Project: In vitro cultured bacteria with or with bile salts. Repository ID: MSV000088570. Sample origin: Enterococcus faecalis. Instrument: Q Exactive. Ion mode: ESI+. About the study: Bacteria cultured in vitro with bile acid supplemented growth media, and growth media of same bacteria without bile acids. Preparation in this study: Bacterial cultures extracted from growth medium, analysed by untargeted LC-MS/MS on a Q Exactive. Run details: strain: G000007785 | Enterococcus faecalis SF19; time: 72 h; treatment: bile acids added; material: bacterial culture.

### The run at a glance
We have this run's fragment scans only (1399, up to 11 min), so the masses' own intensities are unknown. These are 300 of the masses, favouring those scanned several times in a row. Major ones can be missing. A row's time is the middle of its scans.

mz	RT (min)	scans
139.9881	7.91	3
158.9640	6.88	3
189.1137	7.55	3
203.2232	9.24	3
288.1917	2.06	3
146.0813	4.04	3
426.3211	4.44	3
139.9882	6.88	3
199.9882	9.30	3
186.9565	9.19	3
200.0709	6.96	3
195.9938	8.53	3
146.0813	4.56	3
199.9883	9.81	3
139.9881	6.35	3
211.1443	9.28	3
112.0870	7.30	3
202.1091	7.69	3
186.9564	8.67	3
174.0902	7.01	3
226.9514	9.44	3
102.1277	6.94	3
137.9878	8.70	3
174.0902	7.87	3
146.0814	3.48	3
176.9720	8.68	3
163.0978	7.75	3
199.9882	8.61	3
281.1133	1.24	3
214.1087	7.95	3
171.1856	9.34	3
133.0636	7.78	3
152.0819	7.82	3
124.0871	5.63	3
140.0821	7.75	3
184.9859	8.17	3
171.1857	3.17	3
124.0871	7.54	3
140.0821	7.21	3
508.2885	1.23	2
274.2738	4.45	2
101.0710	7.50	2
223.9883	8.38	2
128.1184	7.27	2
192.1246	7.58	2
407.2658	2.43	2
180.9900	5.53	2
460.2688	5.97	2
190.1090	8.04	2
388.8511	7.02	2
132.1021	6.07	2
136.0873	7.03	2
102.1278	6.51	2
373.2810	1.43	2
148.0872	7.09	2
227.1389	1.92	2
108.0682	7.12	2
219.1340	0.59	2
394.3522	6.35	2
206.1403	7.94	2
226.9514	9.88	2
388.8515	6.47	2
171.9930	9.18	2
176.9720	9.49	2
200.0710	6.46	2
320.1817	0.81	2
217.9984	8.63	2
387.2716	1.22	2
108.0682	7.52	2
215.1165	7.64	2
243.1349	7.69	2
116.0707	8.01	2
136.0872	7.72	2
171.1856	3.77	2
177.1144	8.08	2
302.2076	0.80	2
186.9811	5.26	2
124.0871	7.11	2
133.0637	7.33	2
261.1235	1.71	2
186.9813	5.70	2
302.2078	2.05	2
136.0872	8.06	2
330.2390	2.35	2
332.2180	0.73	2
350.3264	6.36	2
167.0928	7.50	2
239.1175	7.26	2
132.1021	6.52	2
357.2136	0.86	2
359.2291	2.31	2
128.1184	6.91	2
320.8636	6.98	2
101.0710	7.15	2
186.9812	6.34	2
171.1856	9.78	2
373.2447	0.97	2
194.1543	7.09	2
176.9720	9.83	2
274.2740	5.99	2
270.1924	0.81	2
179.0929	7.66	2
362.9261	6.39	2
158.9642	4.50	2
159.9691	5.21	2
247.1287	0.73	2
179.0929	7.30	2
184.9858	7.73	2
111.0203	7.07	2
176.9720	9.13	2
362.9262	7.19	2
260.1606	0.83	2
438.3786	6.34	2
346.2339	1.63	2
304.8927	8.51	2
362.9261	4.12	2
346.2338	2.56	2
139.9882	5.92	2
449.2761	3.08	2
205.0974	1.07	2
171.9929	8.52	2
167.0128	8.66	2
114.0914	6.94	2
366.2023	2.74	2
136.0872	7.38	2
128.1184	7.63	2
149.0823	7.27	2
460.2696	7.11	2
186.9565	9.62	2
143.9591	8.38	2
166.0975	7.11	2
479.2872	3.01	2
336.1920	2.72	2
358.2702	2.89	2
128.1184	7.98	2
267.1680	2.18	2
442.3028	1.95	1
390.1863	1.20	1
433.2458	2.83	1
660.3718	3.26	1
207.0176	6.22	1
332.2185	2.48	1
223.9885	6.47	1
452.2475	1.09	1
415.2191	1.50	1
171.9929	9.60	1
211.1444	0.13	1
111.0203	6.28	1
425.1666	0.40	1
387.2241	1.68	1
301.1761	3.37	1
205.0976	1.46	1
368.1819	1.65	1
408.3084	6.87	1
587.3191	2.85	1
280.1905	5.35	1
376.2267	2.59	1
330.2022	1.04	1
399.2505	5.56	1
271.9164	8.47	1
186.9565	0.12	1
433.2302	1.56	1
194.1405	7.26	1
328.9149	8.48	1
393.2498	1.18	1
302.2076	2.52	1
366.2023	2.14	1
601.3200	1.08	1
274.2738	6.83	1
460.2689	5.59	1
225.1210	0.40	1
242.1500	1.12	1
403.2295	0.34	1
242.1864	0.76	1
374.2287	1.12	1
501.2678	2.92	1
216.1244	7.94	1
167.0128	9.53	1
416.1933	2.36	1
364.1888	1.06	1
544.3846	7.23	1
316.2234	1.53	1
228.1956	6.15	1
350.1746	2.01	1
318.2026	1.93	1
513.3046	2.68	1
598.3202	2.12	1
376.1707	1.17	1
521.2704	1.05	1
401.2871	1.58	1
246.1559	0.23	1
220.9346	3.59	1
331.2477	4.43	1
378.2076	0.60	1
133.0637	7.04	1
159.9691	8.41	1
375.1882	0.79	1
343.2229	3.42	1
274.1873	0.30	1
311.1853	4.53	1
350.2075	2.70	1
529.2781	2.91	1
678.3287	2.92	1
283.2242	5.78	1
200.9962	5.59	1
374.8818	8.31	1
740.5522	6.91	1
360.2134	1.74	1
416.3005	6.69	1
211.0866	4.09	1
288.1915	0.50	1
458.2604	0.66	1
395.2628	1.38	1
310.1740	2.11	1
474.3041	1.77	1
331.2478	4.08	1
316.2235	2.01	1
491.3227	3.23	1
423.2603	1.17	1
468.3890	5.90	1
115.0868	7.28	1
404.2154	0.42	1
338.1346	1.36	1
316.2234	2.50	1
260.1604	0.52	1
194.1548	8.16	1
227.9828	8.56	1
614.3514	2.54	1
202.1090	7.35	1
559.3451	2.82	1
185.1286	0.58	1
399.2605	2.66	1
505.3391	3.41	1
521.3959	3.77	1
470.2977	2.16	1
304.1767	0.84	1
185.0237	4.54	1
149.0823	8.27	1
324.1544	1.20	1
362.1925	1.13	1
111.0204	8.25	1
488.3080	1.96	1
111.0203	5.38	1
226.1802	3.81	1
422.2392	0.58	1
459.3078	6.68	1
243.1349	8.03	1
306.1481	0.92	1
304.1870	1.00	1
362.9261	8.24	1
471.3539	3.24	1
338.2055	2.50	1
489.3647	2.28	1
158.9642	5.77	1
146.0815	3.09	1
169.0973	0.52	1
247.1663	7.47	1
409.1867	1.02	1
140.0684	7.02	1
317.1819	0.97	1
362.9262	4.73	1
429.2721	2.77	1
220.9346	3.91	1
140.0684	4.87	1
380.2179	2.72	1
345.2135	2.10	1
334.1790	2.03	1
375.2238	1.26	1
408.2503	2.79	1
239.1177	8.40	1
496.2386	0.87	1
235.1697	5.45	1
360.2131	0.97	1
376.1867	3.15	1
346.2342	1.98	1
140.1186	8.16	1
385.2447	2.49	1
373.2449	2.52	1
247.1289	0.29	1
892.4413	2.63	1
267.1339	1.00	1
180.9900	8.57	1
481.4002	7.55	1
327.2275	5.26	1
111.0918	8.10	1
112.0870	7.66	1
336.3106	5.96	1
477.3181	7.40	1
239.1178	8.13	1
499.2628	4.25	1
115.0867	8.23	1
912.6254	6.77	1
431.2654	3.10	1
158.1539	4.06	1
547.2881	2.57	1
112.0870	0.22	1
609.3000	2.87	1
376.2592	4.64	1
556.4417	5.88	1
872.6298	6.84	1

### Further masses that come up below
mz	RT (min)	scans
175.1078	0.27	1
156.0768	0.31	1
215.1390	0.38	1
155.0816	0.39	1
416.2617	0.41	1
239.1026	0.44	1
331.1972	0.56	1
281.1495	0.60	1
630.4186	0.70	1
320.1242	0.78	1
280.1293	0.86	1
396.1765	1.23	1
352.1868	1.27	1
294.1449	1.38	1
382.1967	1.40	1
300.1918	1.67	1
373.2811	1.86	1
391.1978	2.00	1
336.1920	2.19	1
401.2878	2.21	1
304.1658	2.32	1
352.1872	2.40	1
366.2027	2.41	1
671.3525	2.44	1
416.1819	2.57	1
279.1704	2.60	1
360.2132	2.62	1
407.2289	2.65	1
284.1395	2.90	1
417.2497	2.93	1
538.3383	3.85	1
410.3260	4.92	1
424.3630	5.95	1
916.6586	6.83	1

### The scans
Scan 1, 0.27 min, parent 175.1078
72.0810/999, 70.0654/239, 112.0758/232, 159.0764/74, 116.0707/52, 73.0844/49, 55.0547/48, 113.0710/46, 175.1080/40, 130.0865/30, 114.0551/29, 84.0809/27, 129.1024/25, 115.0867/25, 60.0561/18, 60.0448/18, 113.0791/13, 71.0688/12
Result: [M+H]+ of C7H14N2O3; a weak lead is Gly-Val, CC(C)C(NC(=O)CN)C(=O)O or something close to it. Estimated probability 0.54. Likely class: Carboxylic acids and derivatives.
Assigned peaks:
  55.0547 C4H7+
  70.0654 C4H8N+
  72.0810 C4H10N+
  112.0758 C6H10NO+
  113.0710 C5H9N2O+
  116.0707 C5H10NO2+
  159.0764 C6H11N2O3+
  175.1080 precursor

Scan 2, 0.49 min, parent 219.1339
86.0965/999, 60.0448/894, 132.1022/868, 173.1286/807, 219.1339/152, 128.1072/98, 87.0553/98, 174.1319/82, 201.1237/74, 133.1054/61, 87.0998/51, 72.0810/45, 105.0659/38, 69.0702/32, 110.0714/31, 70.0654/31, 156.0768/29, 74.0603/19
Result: [M+H]+, C9H18N2O4, CC(C)CC(NC(=O)C(N)CO)C(=O)O, Serylleucine [level 2] The spectrum does not separate it from Ser-Ile (CCC(C)C(NC(=O)C(N)CO)C(=O)O). Class: Organic acids and derivatives > Carboxylic acids and derivatives.
Assigned peaks:
  60.0448 C2H6NO+
  69.0702 C5H9+
  70.0654 C4H8N+
  72.0810 C4H10N+
  74.0603 C3H8NO+
  86.0965 C5H12N+
  87.0553 C3H7N2O+
  105.0659 C3H9N2O2+
  128.1072 C7H14NO+
  132.1022 C6H14NO2+
  173.1286 C8H17N2O2+
  201.1237 C9H17N2O3+
  219.1339 precursor

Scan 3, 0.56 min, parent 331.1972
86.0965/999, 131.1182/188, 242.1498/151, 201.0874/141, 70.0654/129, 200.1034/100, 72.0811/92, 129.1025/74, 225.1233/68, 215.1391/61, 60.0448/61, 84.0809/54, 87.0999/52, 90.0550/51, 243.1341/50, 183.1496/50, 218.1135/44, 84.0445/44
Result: [M+H]+ of C14H26N4O5; a weak lead is Leu-Gln-Ala, CC(C)CC(N)C(=O)NC(CCC(N)=O)C(=O)NC(C)C(=O)O or something close to it. Estimated probability 0.51.
Assigned peaks:
  60.0448 C2H6NO+
  70.0654 C4H8N+
  72.0811 C4H10N+
  84.0445 C4H6NO+
  84.0809 C5H10N+
  86.0965 C5H12N+
  90.0550 C3H8NO2+
  129.1025 C6H13N2O+
  131.1182 C6H15N2O+
  183.1496 C10H19N2O+
  200.1034 C8H14N3O3+
  201.0874 C8H13N2O4+
  215.1391 C10H19N2O3+
  218.1135 C8H16N3O4+
  225.1233 C11H17N2O3+
  242.1498 C11H20N3O3+
  243.1341 C11H19N2O4+

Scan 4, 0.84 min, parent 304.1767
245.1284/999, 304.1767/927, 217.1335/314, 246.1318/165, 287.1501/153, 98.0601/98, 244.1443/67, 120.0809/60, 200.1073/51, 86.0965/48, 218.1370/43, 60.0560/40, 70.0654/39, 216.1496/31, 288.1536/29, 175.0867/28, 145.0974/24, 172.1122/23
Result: [M+H]+ of C15H21N5O2; probably N=C(N)NCCCC1NC(=O)C(Cc2ccccc2)NC1=O or a near isomer. Estimated probability 0.76. Likely class: Carboxylic acids and derivatives.
Assigned peaks:
  86.0965 C5H12N+
  98.0601 C5H8NO+
  120.0809 C8H10N+
  200.1073 C13H14NO+
  217.1335 C13H17N2O+
  244.1443 C14H18N3O+
  245.1284 C14H17N2O2+
  287.1501 C15H19N4O2+
  304.1767 precursor

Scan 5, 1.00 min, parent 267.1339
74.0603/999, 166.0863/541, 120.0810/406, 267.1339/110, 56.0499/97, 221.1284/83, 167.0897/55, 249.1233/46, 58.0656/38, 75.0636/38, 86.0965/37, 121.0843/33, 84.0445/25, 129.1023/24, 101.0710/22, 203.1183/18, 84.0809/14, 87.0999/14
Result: Putatively H-Thr-Phe-OH (C13H18N2O4, [M+H]+): C(C)(O)C(N)C(=O)NC(Cc1ccccc1)C(=O)O Stereochemistry is not determined. Belongs to Organic acids and derivatives / Carboxylic acids and derivatives.
Assigned peaks:
  56.0499 C3H6N+
  58.0656 C3H8N+
  74.0603 C3H8NO+
  84.0445 C4H6NO+
  84.0809 C5H10N+
  86.0965 C5H12N+
  101.0710 C4H9N2O+
  120.0810 C8H10N+ phenylalanine immonium
  166.0863 C9H12NO2+ (*NC(Cc1ccccc1)C(=O)O)
  203.1183 C12H15N2O+
  221.1284 C12H17N2O2+
  249.1233 C13H17N2O3+
  267.1339 precursor

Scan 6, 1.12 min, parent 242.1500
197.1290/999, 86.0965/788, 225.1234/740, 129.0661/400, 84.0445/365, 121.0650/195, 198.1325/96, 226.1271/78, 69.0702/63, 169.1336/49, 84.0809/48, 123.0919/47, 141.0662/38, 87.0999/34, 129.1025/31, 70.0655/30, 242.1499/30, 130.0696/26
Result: [M+H]+ of C11H19N3O3; a weak lead is CC(C)CC1NC(=O)C(CCC(N)=O)NC1=O or something close to it. Estimated probability 0.63. Likely class: Carboxylic acids and derivatives.
Assigned peaks:
  69.0702 C5H9+
  84.0445 C4H6NO+
  84.0809 C5H10N+
  86.0965 C5H12N+
  121.0650 C8H9O+
  123.0919 C7H11N2+
  129.0661 C5H9N2O2+
  169.1336 C9H17N2O+
  197.1290 C10H17N2O2+
  225.1234 C11H17N2O3+
  242.1499 precursor

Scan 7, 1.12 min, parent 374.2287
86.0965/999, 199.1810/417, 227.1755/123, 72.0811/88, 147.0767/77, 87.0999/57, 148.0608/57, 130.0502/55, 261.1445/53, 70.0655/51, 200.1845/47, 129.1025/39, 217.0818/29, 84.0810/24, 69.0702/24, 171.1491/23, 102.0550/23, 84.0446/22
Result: [M+H]+ of C17H31N3O6; a weak lead is Ile-Ile-Glu, CCC(C)C(N)C(=O)NC(C(=O)NC(CCC(=O)O)C(=O)O)C(C)CC or something close to it. Estimated probability 0.51.
Chance of each structure for C17H31N3O6 [M+H]+:
  Ile-Ile-Glu, CCC(C)C(N)C(=O)NC(C(=O)NC(CCC(=O)O)C(=O)O)C(C)CC (16%)
  Leu-Leu-Glu, CC(C)CC(N)C(=O)NC(CC(C)C)C(=O)NC(CCC(=O)O)C(=O)O (10%)
  Ile-Leu-Glu, CCC(C)C(N)C(=O)NC(CC(C)C)C(=O)NC(CCC(=O)O)C(=O)O (7%)
  Leu-Ile-Glu, CCC(C)C(NC(=O)C(N)CC(C)C)C(=O)NC(CCC(=O)O)C(=O)O (5%)
  something else (62%)
Assigned peaks:
  70.0655 C4H8N+
  72.0811 C4H10N+
  86.0965 C5H12N+
  130.0502 C5H8NO3+
  147.0767 C5H11N2O3+
  148.0608 C5H10NO4+
  199.1810 C11H23N2O+
  227.1755 C12H23N2O2+
  261.1445 C11H21N2O5+

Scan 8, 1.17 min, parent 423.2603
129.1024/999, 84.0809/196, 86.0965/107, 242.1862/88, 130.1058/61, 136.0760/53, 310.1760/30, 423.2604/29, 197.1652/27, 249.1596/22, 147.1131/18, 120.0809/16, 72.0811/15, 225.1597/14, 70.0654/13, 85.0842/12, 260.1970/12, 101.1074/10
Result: [M+H]+ of C21H34N4O5; a weak lead is Lys-Leu-Tyr, CC(C)CC(NC(=O)C(N)CCCCN)C(=O)NC(Cc1ccc(O)cc1)C(=O)O or something close to it. Estimated probability 0.53. Likely class: Polypeptides.
Chance of each structure for C21H34N4O5 [M+H]+:
  Lys-Leu-Tyr, CC(C)CC(NC(=O)C(N)CCCCN)C(=O)NC(Cc1ccc(O)cc1)C(=O)O (24%)
  Lys-Ile-Tyr, CCC(C)C(NC(=O)C(N)CCCCN)C(=O)NC(Cc1ccc(O)cc1)C(=O)O (13%)
  Leu-Lys-Tyr, CC(C)CC(N)C(=O)NC(CCCCN)C(=O)NC(Cc1ccc(O)cc1)C(=O)O (11%)
  something else (52%)
Assigned peaks:
  84.0809 C5H10N+
  86.0965 C5H12N+
  129.1024 C6H13N2O+
  136.0760 C8H10NO+
  242.1862 C12H24N3O2+
  423.2604 precursor

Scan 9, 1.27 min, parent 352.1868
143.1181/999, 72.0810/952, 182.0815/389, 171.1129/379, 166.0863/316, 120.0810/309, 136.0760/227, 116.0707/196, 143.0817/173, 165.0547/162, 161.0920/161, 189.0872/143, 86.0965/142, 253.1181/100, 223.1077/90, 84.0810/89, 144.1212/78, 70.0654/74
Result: [M+H]+ of C17H25N3O5; a weak lead is Ala-Val-Tyr, CC(N)C(=O)NC(C(=O)NC(Cc1ccc(O)cc1)C(=O)O)C(C)C or something close to it. Estimated probability 0.51. Likely class: Polypeptides.
Assigned peaks:
  70.0654 C4H8N+
  72.0810 C4H10N+
  84.0810 C5H10N+
  86.0965 C5H12N+
  116.0707 C5H10NO2+
  120.0810 C8H10N+
  136.0760 C8H10NO+
  143.0817 C6H11N2O2+
  143.1181 C7H15N2O+
  161.0920 C6H13N2O3+
  165.0547 C9H9O3+
  166.0863 C9H12NO2+
  171.1129 C8H15N2O2+
  182.0815 C9H12NO3+
  189.0872 C7H13N2O4+
  223.1077 C11H15N2O3+
  253.1181 C12H17N2O4+

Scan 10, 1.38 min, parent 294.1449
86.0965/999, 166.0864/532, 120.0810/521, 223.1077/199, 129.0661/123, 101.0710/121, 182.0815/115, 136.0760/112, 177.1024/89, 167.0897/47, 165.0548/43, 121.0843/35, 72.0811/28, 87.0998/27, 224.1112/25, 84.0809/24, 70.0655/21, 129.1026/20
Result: [M+H]+ of C14H19N3O4; a weak lead is Ala-Gly-Phe, CC(N)C(=O)NCC(=O)NC(Cc1ccccc1)C(=O)O or something close to it. Estimated probability 0.52.
Chance of each structure for C14H19N3O4 [M+H]+:
  Ala-Gly-Phe, CC(N)C(=O)NCC(=O)NC(Cc1ccccc1)C(=O)O (36%)
  something else (64%)
Assigned peaks:
  86.0965 C5H12N+
  101.0710 C4H9N2O+
  120.0810 C8H10N+
  129.0661 C5H9N2O2+
  136.0760 C8H10NO+
  165.0548 C9H9O3+
  166.0864 C9H12NO2+
  177.1024 C10H13N2O+
  182.0815 C9H12NO3+
  223.1077 C11H15N2O3+

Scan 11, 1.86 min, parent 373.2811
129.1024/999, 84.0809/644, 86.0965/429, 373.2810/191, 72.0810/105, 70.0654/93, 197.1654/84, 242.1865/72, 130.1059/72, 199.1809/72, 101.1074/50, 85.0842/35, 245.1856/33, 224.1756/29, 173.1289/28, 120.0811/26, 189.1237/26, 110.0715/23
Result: [M+H]+ of C18H36N4O4; a weak lead is Lys-Ile-Leu, CCC(C)C(NC(=O)C(N)CCCCN)C(=O)NC(CC(C)C)C(=O)O or something close to it. Estimated probability 0.52. Likely class: Polypeptides.
Assigned peaks:
  70.0654 C4H8N+
  72.0810 C4H10N+
  84.0809 C5H10N+
  86.0965 C5H12N+
  101.1074 C5H13N2+
  129.1024 C6H13N2O+
  197.1654 C11H21N2O+
  199.1809 C11H23N2O+
  242.1865 C12H24N3O2+
  373.2810 precursor

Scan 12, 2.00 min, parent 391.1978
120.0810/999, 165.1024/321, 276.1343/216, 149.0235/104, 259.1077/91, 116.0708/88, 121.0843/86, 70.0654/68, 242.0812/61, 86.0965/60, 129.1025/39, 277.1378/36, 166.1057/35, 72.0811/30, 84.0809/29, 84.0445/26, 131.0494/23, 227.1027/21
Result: [M+H]+ of C19H26N4O5; a weak lead is Phe-Gln-Pro, NC(=O)CCC(NC(=O)C(N)Cc1ccccc1)C(=O)N1CCCC1C(=O)O or something close to it. Estimated probability 0.68. Likely class: Carboxylic acids and derivatives.
Assigned peaks:
  70.0654 C4H8N+
  86.0965 C5H12N+
  116.0708 C5H10NO2+
  120.0810 C8H10N+
  149.0235 C8H5O3+
  165.1024 C9H13N2O+
  242.0812 C14H12NO3+
  259.1077 C14H15N2O3+
  276.1343 C14H18N3O3+

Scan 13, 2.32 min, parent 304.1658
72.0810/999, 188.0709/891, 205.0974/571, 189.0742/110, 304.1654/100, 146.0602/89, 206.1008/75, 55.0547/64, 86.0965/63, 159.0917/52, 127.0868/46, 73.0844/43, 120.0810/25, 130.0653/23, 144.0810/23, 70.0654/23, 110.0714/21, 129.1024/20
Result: Neutral formula C16H21N3O3 ([M+H]+); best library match Val-trp, SMILES CC(C)C(N)C(=O)NC(Cc1c[nH]c2ccccc12)C(=O)O. Belongs to Organic acids and derivatives > Carboxylic acids and derivatives.
Assigned peaks:
  55.0547 C4H7+
  70.0654 C4H8N+
  72.0810 C4H10N+ valine immonium
  86.0965 C5H12N+
  110.0714 C5H8N3+
  120.0810 C8H10N+
  127.0868 C6H11N2O+
  129.1024 C6H13N2O+
  130.0653 C9H8N+ indolylmethyl (quinolinium)
  144.0810 C10H10N+
  146.0602 C9H8NO+
  159.0917 C10H11N2+ tryptophan immonium
  188.0709 C11H10NO2+ (*C(Cc1c[nH]c2ccccc12)C(=O)O)
  205.0974 C11H13N2O2+ (*NC(Cc1c[nH]c2ccccc12)C(=O)O)
  304.1654 precursor

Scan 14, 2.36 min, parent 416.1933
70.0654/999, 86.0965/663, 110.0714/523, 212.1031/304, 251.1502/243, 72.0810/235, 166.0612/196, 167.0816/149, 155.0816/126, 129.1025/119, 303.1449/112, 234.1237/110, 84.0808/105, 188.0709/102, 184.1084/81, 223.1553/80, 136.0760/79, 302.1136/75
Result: [M+H]+ of C20H25N5O5; a weak lead is NC(=O)CC(NC(=O)C1CCCN1)C(=O)NC(Cc1c[nH]c2ccccc12)C(=O)O or something close to it. Estimated probability 0.68. Likely class: Carboxylic acids and derivatives.
Assigned peaks:
  70.0654 C4H8N+
  72.0810 C4H10N+
  84.0808 C5H10N+
  86.0965 C5H12N+
  110.0714 C5H8N3+
  129.1025 C6H13N2O+
  136.0760 C8H10NO+
  155.0816 C7H11N2O2+
  166.0612 C7H8N3O2+
  167.0816 C8H11N2O2+
  184.1084 C8H14N3O2+
  188.0709 C11H10NO2+
  212.1031 C9H14N3O3+
  223.1553 C11H19N4O+
  234.1237 C12H16N3O2+
  251.1502 C12H19N4O2+
  302.1136 C15H16N3O4+
  303.1449 C15H19N4O3+

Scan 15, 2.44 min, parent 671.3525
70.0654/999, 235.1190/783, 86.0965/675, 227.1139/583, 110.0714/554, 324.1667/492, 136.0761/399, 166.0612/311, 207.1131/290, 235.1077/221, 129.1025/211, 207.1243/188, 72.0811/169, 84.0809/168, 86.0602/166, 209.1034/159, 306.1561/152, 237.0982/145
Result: [M+H]+ of C32H46N8O8; a weak lead is Tyr-Ala-Leu-Pro-His-Ala, CC(C)CC(NC(=O)C(C)NC(=O)C(N)Cc1ccc(O)cc1)C(=O)N1CCCC1C(=O)NC(Cc1cnc[nH]1)C(=O)NC(C)C(=O)O or something close to it. Estimated probability 0.51. Likely class: Polypeptides.
Chance of each structure for C32H46N8O8 [M+H]+:
  Tyr-Ala-Leu-Pro-His-Ala, CC(C)CC(NC(=O)C(C)NC(=O)C(N)Cc1ccc(O)cc1)C(=O)N1CCCC1C(=O)NC(Cc1cnc[nH]1)C(=O)NC(C)C(=O)O (24%)
  something else (76%)
Assigned peaks:
  70.0654 C4H8N+
  72.0811 C4H10N+
  84.0809 C5H10N+
  86.0602 C4H8NO+
  86.0965 C5H12N+
  110.0714 C5H8N3+
  129.1025 C6H13N2O+
  136.0761 C8H10NO+
  166.0612 C7H8N3O2+
  207.1131 C11H15N2O2+
  207.1243 C10H15N4O+
  209.1034 C9H13N4O2+
  227.1139 C9H15N4O3+
  235.1077 C12H15N2O3+
  235.1190 C11H15N4O2+
  237.0982 C10H13N4O3+

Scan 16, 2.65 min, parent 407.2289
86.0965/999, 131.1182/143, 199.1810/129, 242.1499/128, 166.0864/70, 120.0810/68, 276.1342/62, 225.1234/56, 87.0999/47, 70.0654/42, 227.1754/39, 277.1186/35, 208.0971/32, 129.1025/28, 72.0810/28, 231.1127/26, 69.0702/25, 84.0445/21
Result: [M+H]+ of C20H30N4O5; a weak lead is Leu-Gln-Phe, CC(C)CC(N)C(=O)NC(CCC(N)=O)C(=O)NC(Cc1ccccc1)C(=O)O or something close to it. Estimated probability 0.52. Likely class: Polypeptides.
Assigned peaks:
  70.0654 C4H8N+
  86.0965 C5H12N+
  120.0810 C8H10N+
  131.1182 C6H15N2O+
  166.0864 C9H12NO2+
  199.1810 C11H23N2O+
  225.1234 C11H17N2O3+
  242.1499 C11H20N3O3+
  276.1342 C14H18N3O3+

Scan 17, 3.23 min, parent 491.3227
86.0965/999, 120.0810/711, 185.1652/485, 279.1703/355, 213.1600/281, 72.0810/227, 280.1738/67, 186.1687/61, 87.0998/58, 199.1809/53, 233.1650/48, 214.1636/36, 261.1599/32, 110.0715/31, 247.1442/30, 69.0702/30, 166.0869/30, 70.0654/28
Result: [M+H]+ of C26H42N4O5; a weak lead is CC(C)CC(N)C(=O)NC(CC(C)C)C(=O)NC(C(=O)NC(Cc1ccccc1)C(=O)O)C(C)C or something close to it. Estimated probability 0.53. Likely class: Polypeptides.
Assigned peaks:
  72.0810 C4H10N+
  86.0965 C5H12N+
  120.0810 C8H10N+
  185.1652 C10H21N2O+
  199.1809 C11H23N2O+
  213.1600 C11H21N2O2+
  233.1650 C14H21N2O+
  279.1703 C15H23N2O3+

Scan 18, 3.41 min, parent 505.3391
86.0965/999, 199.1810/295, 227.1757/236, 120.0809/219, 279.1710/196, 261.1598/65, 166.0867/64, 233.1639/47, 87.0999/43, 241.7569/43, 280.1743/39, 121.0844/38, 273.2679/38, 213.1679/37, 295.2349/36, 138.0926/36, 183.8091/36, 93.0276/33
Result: [M+H]+ of C27H44N4O5; a weak lead is CC(C)CC(N)C(=O)NC(CC(C)C)C(=O)NC(CC(C)C)C(=O)NC(Cc1ccccc1)C(=O)O or something close to it. Estimated probability 0.52. Likely class: Polypeptides.
Chance of each structure for C27H44N4O5 [M+H]+:
  CC(C)CC(N)C(=O)NC(CC(C)C)C(=O)NC(CC(C)C)C(=O)NC(Cc1ccccc1)C(=O)O (15%)
  CCC(C)C(N)C(=O)NC(C(=O)NC(C(=O)NC(Cc1ccccc1)C(=O)O)C(C)CC)C(C)CC (6%)
  something else (79%)
Assigned peaks:
  86.0965 C5H12N+
  120.0809 C8H10N+
  166.0867 C9H12NO2+
  199.1810 C11H23N2O+
  227.1757 C12H23N2O2+
  261.1598 C15H21N2O2+
  279.1710 C15H23N2O3+

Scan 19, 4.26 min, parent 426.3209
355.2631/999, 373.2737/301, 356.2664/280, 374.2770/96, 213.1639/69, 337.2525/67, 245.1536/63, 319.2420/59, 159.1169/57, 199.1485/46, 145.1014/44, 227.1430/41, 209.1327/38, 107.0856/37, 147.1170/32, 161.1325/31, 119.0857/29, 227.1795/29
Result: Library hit: cholic acid; C24H40O5; [M+NH4]+; CC(CCC(=O)O)C1CCC2C3C(O)CC4CC(O)CCC4(C)C3CC(O)C12C. A positional isomer or stereoisomer could give the same spectrum. (Lipids and lipid-like molecules / Steroids and steroid derivatives).
Assigned peaks:
  107.0856 C8H11+
  119.0857 C9H11+
  145.1014 C11H13+
  147.1170 C11H15+
  159.1169 C12H15+
  161.1325 C12H17+
  199.1485 C15H19+
  209.1327 C16H17+
  213.1639 C16H21+
  227.1430 C16H19O+
  227.1795 C17H23+
  337.2525 C24H33O+
  355.2631 C24H35O2+
  373.2737 C24H37O3+

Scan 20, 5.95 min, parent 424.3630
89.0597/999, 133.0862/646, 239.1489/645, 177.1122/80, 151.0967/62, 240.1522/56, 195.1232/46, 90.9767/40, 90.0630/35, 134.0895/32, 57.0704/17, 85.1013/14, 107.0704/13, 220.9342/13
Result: [M+NH4]+ of C22H46O6; probably Laureth-5, CCCCCCCCCCCCOCCOCCOCCOCCOCCO or a near isomer. Estimated probability 0.78. Likely class: Organooxygen compounds.
Chance of each structure for C22H46O6 [M+NH4]+:
  Laureth-5, CCCCCCCCCCCCOCCOCCOCCOCCOCCO (49%)
  CCCCCCCCCCC(C)OCCOCCOCCOCCOCCO (17%)
  CCCCCCCCCC(CC)OCCOCCOCCOCCOCCO (9%)
  CCCCCCCC(CCCC)OCCOCCOCCOCCOCCO (4%)
  something else (21%)
Assigned peaks:
  151.0967 C6H15O4+
  195.1232 C8H19O5+
  239.1489 C10H23O6+

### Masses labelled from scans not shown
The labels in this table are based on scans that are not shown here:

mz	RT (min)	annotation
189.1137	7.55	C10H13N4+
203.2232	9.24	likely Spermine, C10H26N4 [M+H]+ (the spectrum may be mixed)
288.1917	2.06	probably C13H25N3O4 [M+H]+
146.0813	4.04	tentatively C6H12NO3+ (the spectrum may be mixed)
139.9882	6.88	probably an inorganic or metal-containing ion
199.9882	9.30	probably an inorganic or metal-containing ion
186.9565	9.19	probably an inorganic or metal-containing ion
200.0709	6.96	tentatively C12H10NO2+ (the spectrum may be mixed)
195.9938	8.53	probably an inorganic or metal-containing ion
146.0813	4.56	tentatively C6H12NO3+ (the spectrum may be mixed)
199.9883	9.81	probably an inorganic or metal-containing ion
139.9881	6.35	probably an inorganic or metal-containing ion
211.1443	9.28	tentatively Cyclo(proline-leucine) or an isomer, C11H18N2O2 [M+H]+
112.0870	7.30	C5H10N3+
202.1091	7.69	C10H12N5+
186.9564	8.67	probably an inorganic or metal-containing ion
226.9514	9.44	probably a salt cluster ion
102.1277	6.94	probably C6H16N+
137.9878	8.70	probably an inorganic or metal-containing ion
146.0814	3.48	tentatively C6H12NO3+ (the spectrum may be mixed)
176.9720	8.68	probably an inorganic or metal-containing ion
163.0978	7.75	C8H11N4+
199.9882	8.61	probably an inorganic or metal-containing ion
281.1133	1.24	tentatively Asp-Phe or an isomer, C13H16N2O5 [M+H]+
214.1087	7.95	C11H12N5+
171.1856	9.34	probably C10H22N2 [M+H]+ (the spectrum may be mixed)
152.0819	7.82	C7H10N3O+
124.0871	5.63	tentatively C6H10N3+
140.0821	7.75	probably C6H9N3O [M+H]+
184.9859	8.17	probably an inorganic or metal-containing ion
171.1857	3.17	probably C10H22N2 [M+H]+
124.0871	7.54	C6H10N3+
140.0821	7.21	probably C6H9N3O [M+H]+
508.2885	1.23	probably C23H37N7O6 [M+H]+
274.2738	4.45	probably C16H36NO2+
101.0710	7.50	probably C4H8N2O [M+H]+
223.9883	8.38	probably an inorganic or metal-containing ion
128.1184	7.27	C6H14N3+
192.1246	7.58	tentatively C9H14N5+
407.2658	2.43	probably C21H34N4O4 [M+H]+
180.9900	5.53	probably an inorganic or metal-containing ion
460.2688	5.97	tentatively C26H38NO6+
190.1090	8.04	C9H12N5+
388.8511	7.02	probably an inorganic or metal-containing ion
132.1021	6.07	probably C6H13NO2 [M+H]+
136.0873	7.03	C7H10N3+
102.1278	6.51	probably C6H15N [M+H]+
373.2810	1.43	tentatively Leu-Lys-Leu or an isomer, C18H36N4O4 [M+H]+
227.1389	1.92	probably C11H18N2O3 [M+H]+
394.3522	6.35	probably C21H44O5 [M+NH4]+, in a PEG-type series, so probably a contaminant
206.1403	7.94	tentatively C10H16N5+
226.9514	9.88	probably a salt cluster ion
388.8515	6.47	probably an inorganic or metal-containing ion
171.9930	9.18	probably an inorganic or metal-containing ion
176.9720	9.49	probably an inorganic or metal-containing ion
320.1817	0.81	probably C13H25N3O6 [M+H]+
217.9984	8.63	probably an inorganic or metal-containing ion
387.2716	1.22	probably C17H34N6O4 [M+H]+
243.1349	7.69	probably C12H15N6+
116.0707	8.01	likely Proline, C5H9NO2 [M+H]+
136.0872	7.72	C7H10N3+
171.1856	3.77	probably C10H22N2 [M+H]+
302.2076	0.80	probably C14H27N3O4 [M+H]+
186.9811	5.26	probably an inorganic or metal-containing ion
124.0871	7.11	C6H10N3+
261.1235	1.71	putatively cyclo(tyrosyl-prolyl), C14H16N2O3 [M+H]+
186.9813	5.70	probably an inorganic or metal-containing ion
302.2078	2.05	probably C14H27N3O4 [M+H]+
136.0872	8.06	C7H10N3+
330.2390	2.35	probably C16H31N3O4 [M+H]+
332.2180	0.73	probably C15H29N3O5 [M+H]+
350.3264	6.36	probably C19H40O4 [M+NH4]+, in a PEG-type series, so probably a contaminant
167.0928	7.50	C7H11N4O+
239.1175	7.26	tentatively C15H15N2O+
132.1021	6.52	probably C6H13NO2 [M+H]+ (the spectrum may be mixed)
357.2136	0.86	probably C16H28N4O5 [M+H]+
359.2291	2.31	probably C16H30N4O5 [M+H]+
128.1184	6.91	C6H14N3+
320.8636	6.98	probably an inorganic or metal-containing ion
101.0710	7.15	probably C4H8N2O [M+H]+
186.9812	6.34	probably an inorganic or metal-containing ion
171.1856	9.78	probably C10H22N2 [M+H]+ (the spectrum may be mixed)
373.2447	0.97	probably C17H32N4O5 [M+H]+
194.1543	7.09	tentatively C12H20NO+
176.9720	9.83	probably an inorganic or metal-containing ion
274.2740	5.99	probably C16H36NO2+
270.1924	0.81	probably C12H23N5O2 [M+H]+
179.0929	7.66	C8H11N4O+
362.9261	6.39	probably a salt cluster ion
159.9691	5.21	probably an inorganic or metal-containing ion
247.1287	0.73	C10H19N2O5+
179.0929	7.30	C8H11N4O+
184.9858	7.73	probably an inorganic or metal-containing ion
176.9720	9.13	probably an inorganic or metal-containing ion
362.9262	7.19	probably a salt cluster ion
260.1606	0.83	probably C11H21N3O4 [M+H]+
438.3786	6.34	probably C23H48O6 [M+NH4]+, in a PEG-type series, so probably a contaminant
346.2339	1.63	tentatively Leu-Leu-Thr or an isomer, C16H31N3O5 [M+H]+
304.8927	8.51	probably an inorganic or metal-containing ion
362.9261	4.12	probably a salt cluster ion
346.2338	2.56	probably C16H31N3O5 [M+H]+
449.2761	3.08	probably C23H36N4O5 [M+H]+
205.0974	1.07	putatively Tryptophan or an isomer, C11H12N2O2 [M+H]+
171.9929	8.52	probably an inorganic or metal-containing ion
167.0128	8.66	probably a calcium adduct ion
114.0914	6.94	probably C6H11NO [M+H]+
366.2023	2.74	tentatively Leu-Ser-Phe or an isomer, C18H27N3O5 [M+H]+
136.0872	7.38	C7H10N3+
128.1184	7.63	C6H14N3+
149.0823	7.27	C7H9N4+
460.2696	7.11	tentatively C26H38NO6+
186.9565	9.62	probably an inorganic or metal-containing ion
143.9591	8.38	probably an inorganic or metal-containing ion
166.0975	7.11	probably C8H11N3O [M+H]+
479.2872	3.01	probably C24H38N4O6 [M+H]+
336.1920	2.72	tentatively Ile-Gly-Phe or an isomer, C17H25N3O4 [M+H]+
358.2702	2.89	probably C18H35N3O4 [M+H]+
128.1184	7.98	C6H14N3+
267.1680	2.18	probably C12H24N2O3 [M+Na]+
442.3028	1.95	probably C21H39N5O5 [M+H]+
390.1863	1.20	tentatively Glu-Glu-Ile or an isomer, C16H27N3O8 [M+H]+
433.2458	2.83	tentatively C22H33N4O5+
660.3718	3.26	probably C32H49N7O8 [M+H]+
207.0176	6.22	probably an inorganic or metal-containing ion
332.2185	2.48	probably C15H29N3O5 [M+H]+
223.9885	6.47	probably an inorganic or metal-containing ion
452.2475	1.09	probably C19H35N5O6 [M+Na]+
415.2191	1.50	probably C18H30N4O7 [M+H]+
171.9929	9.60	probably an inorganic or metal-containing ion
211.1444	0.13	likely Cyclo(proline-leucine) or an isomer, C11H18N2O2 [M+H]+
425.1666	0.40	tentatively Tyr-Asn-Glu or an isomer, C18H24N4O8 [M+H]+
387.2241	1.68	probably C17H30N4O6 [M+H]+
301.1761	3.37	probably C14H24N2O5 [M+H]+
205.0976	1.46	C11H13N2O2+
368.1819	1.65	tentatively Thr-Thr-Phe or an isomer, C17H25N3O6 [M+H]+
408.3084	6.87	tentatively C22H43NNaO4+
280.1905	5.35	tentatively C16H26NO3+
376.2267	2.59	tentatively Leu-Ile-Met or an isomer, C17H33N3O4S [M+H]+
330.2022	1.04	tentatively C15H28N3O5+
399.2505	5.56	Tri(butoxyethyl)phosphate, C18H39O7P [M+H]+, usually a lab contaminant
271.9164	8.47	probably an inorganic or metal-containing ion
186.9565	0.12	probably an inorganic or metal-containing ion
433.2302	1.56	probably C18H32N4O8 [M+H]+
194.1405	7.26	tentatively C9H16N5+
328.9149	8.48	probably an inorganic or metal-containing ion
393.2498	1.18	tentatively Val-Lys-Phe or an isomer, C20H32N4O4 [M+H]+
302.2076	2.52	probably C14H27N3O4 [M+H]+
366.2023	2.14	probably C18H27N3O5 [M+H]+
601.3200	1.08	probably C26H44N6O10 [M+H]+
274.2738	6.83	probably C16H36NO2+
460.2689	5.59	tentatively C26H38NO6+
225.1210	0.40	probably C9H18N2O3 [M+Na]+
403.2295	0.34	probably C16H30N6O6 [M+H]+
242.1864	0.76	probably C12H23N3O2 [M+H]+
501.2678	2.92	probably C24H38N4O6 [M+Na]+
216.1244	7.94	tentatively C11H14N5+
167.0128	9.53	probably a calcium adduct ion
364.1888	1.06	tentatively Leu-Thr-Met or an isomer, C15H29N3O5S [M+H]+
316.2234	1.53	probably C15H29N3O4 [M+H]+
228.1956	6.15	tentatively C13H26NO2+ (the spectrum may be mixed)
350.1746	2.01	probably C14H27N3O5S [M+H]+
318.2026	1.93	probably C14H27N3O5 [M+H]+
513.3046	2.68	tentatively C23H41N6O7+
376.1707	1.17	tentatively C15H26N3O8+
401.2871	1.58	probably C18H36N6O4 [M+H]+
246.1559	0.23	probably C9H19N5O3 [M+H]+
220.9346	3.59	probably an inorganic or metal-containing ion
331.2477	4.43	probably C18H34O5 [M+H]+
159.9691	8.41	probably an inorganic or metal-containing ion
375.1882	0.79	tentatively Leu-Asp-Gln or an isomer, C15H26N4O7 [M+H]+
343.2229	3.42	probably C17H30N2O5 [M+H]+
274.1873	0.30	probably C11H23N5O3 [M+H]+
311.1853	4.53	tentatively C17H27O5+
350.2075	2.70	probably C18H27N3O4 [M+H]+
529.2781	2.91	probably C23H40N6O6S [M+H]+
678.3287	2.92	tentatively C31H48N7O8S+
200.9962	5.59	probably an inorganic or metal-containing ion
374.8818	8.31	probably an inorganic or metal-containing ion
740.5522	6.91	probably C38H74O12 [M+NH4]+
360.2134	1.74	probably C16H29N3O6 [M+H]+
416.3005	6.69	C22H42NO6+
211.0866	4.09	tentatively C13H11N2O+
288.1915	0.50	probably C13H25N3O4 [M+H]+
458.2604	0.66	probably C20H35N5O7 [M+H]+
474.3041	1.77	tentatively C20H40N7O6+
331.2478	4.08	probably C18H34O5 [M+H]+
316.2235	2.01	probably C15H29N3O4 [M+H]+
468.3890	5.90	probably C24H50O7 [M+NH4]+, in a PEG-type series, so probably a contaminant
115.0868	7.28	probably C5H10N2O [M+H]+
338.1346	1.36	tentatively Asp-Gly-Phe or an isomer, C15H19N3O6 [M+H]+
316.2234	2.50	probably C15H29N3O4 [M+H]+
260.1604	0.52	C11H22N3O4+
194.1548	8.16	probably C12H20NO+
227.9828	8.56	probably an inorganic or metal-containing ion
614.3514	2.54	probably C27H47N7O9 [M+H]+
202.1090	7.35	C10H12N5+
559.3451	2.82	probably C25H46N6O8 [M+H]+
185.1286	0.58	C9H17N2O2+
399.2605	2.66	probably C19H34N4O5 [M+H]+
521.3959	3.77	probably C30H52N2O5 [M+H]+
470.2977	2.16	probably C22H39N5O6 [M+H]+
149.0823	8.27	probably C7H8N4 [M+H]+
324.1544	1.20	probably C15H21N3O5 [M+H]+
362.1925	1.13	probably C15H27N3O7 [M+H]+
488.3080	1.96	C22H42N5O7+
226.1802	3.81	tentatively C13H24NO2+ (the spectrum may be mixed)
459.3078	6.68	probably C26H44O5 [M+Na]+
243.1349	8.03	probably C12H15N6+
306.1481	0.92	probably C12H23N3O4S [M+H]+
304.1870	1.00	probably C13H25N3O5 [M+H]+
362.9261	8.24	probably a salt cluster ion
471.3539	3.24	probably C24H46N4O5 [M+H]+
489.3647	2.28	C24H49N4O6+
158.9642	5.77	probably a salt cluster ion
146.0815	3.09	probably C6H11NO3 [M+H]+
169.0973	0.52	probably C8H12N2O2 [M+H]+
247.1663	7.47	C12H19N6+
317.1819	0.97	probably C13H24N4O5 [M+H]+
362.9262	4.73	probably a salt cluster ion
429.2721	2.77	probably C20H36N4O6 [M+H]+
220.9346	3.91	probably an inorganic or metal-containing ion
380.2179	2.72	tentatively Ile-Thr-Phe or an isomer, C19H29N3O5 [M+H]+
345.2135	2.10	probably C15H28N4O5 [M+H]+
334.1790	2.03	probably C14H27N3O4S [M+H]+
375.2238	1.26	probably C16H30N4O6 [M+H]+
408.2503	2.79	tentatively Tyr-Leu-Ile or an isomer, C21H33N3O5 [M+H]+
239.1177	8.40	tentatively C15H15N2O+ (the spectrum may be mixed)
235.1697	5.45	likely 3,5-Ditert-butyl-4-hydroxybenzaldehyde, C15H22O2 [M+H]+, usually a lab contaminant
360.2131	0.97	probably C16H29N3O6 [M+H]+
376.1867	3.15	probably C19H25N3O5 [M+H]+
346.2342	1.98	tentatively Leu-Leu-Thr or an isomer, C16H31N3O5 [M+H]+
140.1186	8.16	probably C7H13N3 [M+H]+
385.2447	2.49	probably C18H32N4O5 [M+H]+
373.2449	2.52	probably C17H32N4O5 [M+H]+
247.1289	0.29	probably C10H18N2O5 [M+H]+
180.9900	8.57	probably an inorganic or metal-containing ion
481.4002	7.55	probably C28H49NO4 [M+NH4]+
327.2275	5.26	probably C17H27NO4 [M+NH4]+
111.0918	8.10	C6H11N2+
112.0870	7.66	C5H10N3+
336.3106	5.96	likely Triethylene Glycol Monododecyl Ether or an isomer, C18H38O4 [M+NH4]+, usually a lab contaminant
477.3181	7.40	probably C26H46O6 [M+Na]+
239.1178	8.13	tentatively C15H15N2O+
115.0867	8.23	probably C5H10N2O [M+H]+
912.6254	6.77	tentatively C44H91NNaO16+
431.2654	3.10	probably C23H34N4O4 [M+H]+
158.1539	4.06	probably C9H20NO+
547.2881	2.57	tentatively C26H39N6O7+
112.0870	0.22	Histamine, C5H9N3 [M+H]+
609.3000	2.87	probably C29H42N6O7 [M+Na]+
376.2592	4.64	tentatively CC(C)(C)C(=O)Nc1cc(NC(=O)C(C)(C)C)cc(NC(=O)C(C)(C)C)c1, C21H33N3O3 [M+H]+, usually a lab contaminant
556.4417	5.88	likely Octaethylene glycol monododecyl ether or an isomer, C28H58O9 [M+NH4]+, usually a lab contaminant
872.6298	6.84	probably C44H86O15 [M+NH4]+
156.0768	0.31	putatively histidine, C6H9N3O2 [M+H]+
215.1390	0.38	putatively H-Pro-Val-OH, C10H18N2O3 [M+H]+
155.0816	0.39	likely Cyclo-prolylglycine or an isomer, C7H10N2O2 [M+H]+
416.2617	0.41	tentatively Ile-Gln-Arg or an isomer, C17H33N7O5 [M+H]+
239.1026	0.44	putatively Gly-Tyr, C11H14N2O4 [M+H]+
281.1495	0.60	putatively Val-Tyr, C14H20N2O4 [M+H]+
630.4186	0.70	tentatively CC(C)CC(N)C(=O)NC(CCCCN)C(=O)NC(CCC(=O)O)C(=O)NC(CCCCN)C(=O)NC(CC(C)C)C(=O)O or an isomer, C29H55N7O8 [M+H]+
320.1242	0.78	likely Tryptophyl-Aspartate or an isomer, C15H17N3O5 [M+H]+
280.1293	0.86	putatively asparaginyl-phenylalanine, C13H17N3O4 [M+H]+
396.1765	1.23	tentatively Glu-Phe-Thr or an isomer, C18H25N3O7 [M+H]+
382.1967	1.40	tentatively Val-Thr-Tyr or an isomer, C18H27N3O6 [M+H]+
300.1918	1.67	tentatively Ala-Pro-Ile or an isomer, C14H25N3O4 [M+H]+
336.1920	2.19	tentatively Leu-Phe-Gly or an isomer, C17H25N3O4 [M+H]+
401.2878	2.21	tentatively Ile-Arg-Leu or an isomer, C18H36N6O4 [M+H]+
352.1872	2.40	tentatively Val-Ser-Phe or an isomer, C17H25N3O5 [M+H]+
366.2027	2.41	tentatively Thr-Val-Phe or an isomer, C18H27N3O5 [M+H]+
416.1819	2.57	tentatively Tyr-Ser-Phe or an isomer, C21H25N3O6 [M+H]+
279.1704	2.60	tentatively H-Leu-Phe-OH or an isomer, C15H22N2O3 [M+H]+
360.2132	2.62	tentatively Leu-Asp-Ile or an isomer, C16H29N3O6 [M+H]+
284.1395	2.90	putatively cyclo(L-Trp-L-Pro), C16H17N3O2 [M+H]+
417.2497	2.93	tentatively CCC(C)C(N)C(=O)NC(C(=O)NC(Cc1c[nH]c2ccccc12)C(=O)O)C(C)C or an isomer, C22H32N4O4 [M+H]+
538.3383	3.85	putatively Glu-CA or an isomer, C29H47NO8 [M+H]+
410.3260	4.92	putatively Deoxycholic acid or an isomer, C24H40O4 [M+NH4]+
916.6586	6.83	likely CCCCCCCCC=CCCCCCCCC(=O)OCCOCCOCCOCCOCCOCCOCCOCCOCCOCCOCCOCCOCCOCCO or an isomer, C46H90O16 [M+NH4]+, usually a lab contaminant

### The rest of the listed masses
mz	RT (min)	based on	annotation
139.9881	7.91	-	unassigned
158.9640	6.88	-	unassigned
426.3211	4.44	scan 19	putatively cholic acid, C24H40O5 [M+NH4]+
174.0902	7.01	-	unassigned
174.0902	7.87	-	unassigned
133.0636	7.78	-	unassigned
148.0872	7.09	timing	probably [M+H-H2O]+ of the molecule that gives 166.0975 (C8H11N3O)
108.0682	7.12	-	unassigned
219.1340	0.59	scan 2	putatively Serylleucine or an isomer, C9H18N2O4 [M+H]+
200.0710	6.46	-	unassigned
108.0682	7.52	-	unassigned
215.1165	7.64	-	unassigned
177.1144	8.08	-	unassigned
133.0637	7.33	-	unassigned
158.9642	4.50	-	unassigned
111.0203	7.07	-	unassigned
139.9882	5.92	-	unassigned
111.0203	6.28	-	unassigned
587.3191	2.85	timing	probably [M+H]+ of the molecule that gives 609.3000 (C29H42N6O7)
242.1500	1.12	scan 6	tentatively CC(C)CC1NC(=O)C(CCC(N)=O)NC1=O or an isomer, C11H19N3O3 [M+H]+
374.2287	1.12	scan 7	tentatively Ile-Ile-Glu or an isomer, C17H31N3O6 [M+H]+
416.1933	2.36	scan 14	tentatively NC(=O)CC(NC(=O)C1CCCN1)C(=O)NC(Cc1c[nH]c2ccccc12)C(=O)O or an isomer, C20H25N5O5 [M+H]+
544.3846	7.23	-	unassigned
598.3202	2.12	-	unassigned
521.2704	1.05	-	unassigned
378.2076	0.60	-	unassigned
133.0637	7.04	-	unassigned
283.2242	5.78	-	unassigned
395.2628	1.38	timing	probably [M+Na]+ of the molecule that gives 373.2810 (tentatively Leu-Lys-Leu or an isomer)
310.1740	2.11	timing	probably [M+Na]+ of the molecule that gives 288.1917 (C13H25N3O4)
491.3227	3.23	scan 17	tentatively CC(C)CC(N)C(=O)NC(CC(C)C)C(=O)NC(C(=O)NC(Cc1ccccc1)C(=O)O)C(C)C or an isomer, C26H42N4O5 [M+H]+
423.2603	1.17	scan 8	tentatively Lys-Leu-Tyr or an isomer, C21H34N4O5 [M+H]+
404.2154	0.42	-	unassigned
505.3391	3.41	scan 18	tentatively CC(C)CC(N)C(=O)NC(CC(C)C)C(=O)NC(CC(C)C)C(=O)NC(Cc1ccccc1)C(=O)O or an isomer, C27H44N4O5 [M+H]+
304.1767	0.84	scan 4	likely N=C(N)NCCCC1NC(=O)C(Cc2ccccc2)NC1=O or an isomer, C15H21N5O2 [M+H]+
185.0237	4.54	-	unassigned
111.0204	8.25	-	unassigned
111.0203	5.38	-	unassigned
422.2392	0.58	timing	probably [M+H-2H2O]+ of the molecule that gives 458.2604 (C20H35N5O7)
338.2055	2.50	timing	probably [M+Na]+ of the molecule that gives 316.2234 (C15H29N3O4)
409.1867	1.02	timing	probably [2M+H]+ of the molecule that gives 205.0974 (putatively Tryptophan or an isomer)
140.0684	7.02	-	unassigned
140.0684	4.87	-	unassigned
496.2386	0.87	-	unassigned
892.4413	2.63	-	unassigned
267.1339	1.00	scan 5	putatively H-Thr-Phe-OH, C13H18N2O4 [M+H]+
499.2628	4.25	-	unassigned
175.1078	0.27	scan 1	tentatively Gly-Val or an isomer, C7H14N2O3 [M+H]+
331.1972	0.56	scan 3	tentatively Leu-Gln-Ala or an isomer, C14H26N4O5 [M+H]+
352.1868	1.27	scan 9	tentatively Ala-Val-Tyr or an isomer, C17H25N3O5 [M+H]+
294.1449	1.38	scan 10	tentatively Ala-Gly-Phe or an isomer, C14H19N3O4 [M+H]+
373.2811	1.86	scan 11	tentatively Lys-Ile-Leu or an isomer, C18H36N4O4 [M+H]+
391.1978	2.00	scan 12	tentatively Phe-Gln-Pro or an isomer, C19H26N4O5 [M+H]+
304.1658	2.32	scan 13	putatively Val-trp, C16H21N3O3 [M+H]+
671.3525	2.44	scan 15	tentatively Tyr-Ala-Leu-Pro-His-Ala or an isomer, C32H46N8O8 [M+H]+
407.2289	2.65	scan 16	tentatively Leu-Gln-Phe or an isomer, C20H30N4O5 [M+H]+
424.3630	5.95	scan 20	likely Laureth-5 or an isomer, C22H46O6 [M+NH4]+, usually a lab contaminant

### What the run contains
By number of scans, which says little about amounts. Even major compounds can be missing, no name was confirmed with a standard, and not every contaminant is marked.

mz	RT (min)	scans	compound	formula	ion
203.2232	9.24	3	likely Spermine (the spectrum may be mixed)	C10H26N4	[M+H]+
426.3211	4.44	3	putatively cholic acid	C24H40O5	[M+NH4]+
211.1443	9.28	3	tentatively Cyclo(proline-leucine) or an isomer	C11H18N2O2	[M+H]+
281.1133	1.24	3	tentatively Asp-Phe or an isomer	C13H16N2O5	[M+H]+
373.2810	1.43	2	tentatively Leu-Lys-Leu or an isomer	C18H36N4O4	[M+H]+
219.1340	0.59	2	putatively Serylleucine or an isomer	C9H18N2O4	[M+H]+
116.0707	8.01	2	likely Proline	C5H9NO2	[M+H]+
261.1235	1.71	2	putatively cyclo(tyrosyl-prolyl)	C14H16N2O3	[M+H]+
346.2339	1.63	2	tentatively Leu-Leu-Thr or an isomer	C16H31N3O5	[M+H]+
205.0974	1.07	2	putatively Tryptophan or an isomer	C11H12N2O2	[M+H]+
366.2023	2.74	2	tentatively Leu-Ser-Phe or an isomer	C18H27N3O5	[M+H]+
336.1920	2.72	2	tentatively Ile-Gly-Phe or an isomer	C17H25N3O4	[M+H]+
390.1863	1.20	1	tentatively Glu-Glu-Ile or an isomer	C16H27N3O8	[M+H]+
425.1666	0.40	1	tentatively Tyr-Asn-Glu or an isomer	C18H24N4O8	[M+H]+
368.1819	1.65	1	tentatively Thr-Thr-Phe or an isomer	C17H25N3O6	[M+H]+
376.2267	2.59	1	tentatively Leu-Ile-Met or an isomer	C17H33N3O4S	[M+H]+
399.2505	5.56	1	Tri(butoxyethyl)phosphate, usually a lab contaminant	C18H39O7P	[M+H]+
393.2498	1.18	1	tentatively Val-Lys-Phe or an isomer	C20H32N4O4	[M+H]+
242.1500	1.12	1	tentatively CC(C)CC1NC(=O)C(CCC(N)=O)NC1=O or an isomer	C11H19N3O3	[M+H]+
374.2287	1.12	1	tentatively Ile-Ile-Glu or an isomer	C17H31N3O6	[M+H]+
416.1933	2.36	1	tentatively NC(=O)CC(NC(=O)C1CCCN1)C(=O)NC(Cc1c[nH]c2ccccc12)C(=O)O or an isomer	C20H25N5O5	[M+H]+
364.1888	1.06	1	tentatively Leu-Thr-Met or an isomer	C15H29N3O5S	[M+H]+
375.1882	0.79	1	tentatively Leu-Asp-Gln or an isomer	C15H26N4O7	[M+H]+
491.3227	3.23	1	tentatively CC(C)CC(N)C(=O)NC(CC(C)C)C(=O)NC(C(=O)NC(Cc1ccccc1)C(=O)O)C(C)C or an isomer	C26H42N4O5	[M+H]+
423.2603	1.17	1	tentatively Lys-Leu-Tyr or an isomer	C21H34N4O5	[M+H]+
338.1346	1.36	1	tentatively Asp-Gly-Phe or an isomer	C15H19N3O6	[M+H]+
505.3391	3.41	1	tentatively CC(C)CC(N)C(=O)NC(CC(C)C)C(=O)NC(CC(C)C)C(=O)NC(Cc1ccccc1)C(=O)O or an isomer	C27H44N4O5	[M+H]+
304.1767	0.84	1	likely N=C(N)NCCCC1NC(=O)C(Cc2ccccc2)NC1=O or an isomer	C15H21N5O2	[M+H]+
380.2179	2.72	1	tentatively Ile-Thr-Phe or an isomer	C19H29N3O5	[M+H]+
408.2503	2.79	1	tentatively Tyr-Leu-Ile or an isomer	C21H33N3O5	[M+H]+
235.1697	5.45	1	likely 3,5-Ditert-butyl-4-hydroxybenzaldehyde, usually a lab contaminant	C15H22O2	[M+H]+
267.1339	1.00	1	putatively H-Thr-Phe-OH	C13H18N2O4	[M+H]+
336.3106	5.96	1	likely Triethylene Glycol Monododecyl Ether or an isomer, usually a lab contaminant	C18H38O4	[M+NH4]+
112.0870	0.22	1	Histamine	C5H9N3	[M+H]+
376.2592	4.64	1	tentatively CC(C)(C)C(=O)Nc1cc(NC(=O)C(C)(C)C)cc(NC(=O)C(C)(C)C)c1, usually a lab contaminant	C21H33N3O3	[M+H]+
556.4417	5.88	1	likely Octaethylene glycol monododecyl ether or an isomer, usually a lab contaminant	C28H58O9	[M+NH4]+
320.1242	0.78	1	likely Tryptophyl-Aspartate or an isomer	C15H17N3O5	[M+H]+
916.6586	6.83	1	likely CCCCCCCCC=CCCCCCCCC(=O)OCCOCCOCCOCCOCCOCCOCCOCCOCCOCCOCCOCCOCCOCCO or an isomer, usually a lab contaminant	C46H90O16	[M+NH4]+
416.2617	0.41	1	tentatively Ile-Gln-Arg or an isomer	C17H33N7O5	[M+H]+
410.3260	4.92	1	putatively Deoxycholic acid or an isomer	C24H40O4	[M+NH4]+
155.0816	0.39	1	likely Cyclo-prolylglycine or an isomer	C7H10N2O2	[M+H]+
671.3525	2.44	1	tentatively Tyr-Ala-Leu-Pro-His-Ala or an isomer	C32H46N8O8	[M+H]+
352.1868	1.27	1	tentatively Ala-Val-Tyr or an isomer	C17H25N3O5	[M+H]+
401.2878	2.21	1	tentatively Ile-Arg-Leu or an isomer	C18H36N6O4	[M+H]+
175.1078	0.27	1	tentatively Gly-Val or an isomer	C7H14N2O3	[M+H]+
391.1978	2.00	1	tentatively Phe-Gln-Pro or an isomer	C19H26N4O5	[M+H]+
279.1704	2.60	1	tentatively H-Leu-Phe-OH or an isomer	C15H22N2O3	[M+H]+
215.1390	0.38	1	putatively H-Pro-Val-OH	C10H18N2O3	[M+H]+
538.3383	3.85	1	putatively Glu-CA or an isomer	C29H47NO8	[M+H]+
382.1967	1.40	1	tentatively Val-Thr-Tyr or an isomer	C18H27N3O6	[M+H]+
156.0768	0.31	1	putatively histidine	C6H9N3O2	[M+H]+
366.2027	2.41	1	tentatively Thr-Val-Phe or an isomer	C18H27N3O5	[M+H]+
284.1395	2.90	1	putatively cyclo(L-Trp-L-Pro)	C16H17N3O2	[M+H]+
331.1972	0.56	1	tentatively Leu-Gln-Ala or an isomer	C14H26N4O5	[M+H]+
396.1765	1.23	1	tentatively Glu-Phe-Thr or an isomer	C18H25N3O7	[M+H]+
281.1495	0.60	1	putatively Val-Tyr	C14H20N2O4	[M+H]+
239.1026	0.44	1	putatively Gly-Tyr	C11H14N2O4	[M+H]+
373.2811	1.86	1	tentatively Lys-Ile-Leu or an isomer	C18H36N4O4	[M+H]+
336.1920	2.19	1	tentatively Leu-Phe-Gly or an isomer	C17H25N3O4	[M+H]+
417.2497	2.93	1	tentatively CCC(C)C(N)C(=O)NC(C(=O)NC(Cc1c[nH]c2ccccc12)C(=O)O)C(C)C or an isomer	C22H32N4O4	[M+H]+
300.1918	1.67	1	tentatively Ala-Pro-Ile or an isomer	C14H25N3O4	[M+H]+
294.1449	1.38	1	tentatively Ala-Gly-Phe or an isomer	C14H19N3O4	[M+H]+
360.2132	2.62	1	tentatively Leu-Asp-Ile or an isomer	C16H29N3O6	[M+H]+
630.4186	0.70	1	tentatively CC(C)CC(N)C(=O)NC(CCCCN)C(=O)NC(CCC(=O)O)C(=O)NC(CCCCN)C(=O)NC(CC(C)C)C(=O)O or an isomer	C29H55N7O8	[M+H]+
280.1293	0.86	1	putatively asparaginyl-phenylalanine	C13H17N3O4	[M+H]+
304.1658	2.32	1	putatively Val-trp	C16H21N3O3	[M+H]+
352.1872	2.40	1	tentatively Val-Ser-Phe or an isomer	C17H25N3O5	[M+H]+
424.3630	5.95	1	likely Laureth-5 or an isomer, usually a lab contaminant	C22H46O6	[M+NH4]+
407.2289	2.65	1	tentatively Leu-Gln-Phe or an isomer	C20H30N4O5	[M+H]+
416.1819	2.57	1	tentatively Tyr-Ser-Phe or an isomer	C21H25N3O6	[M+H]+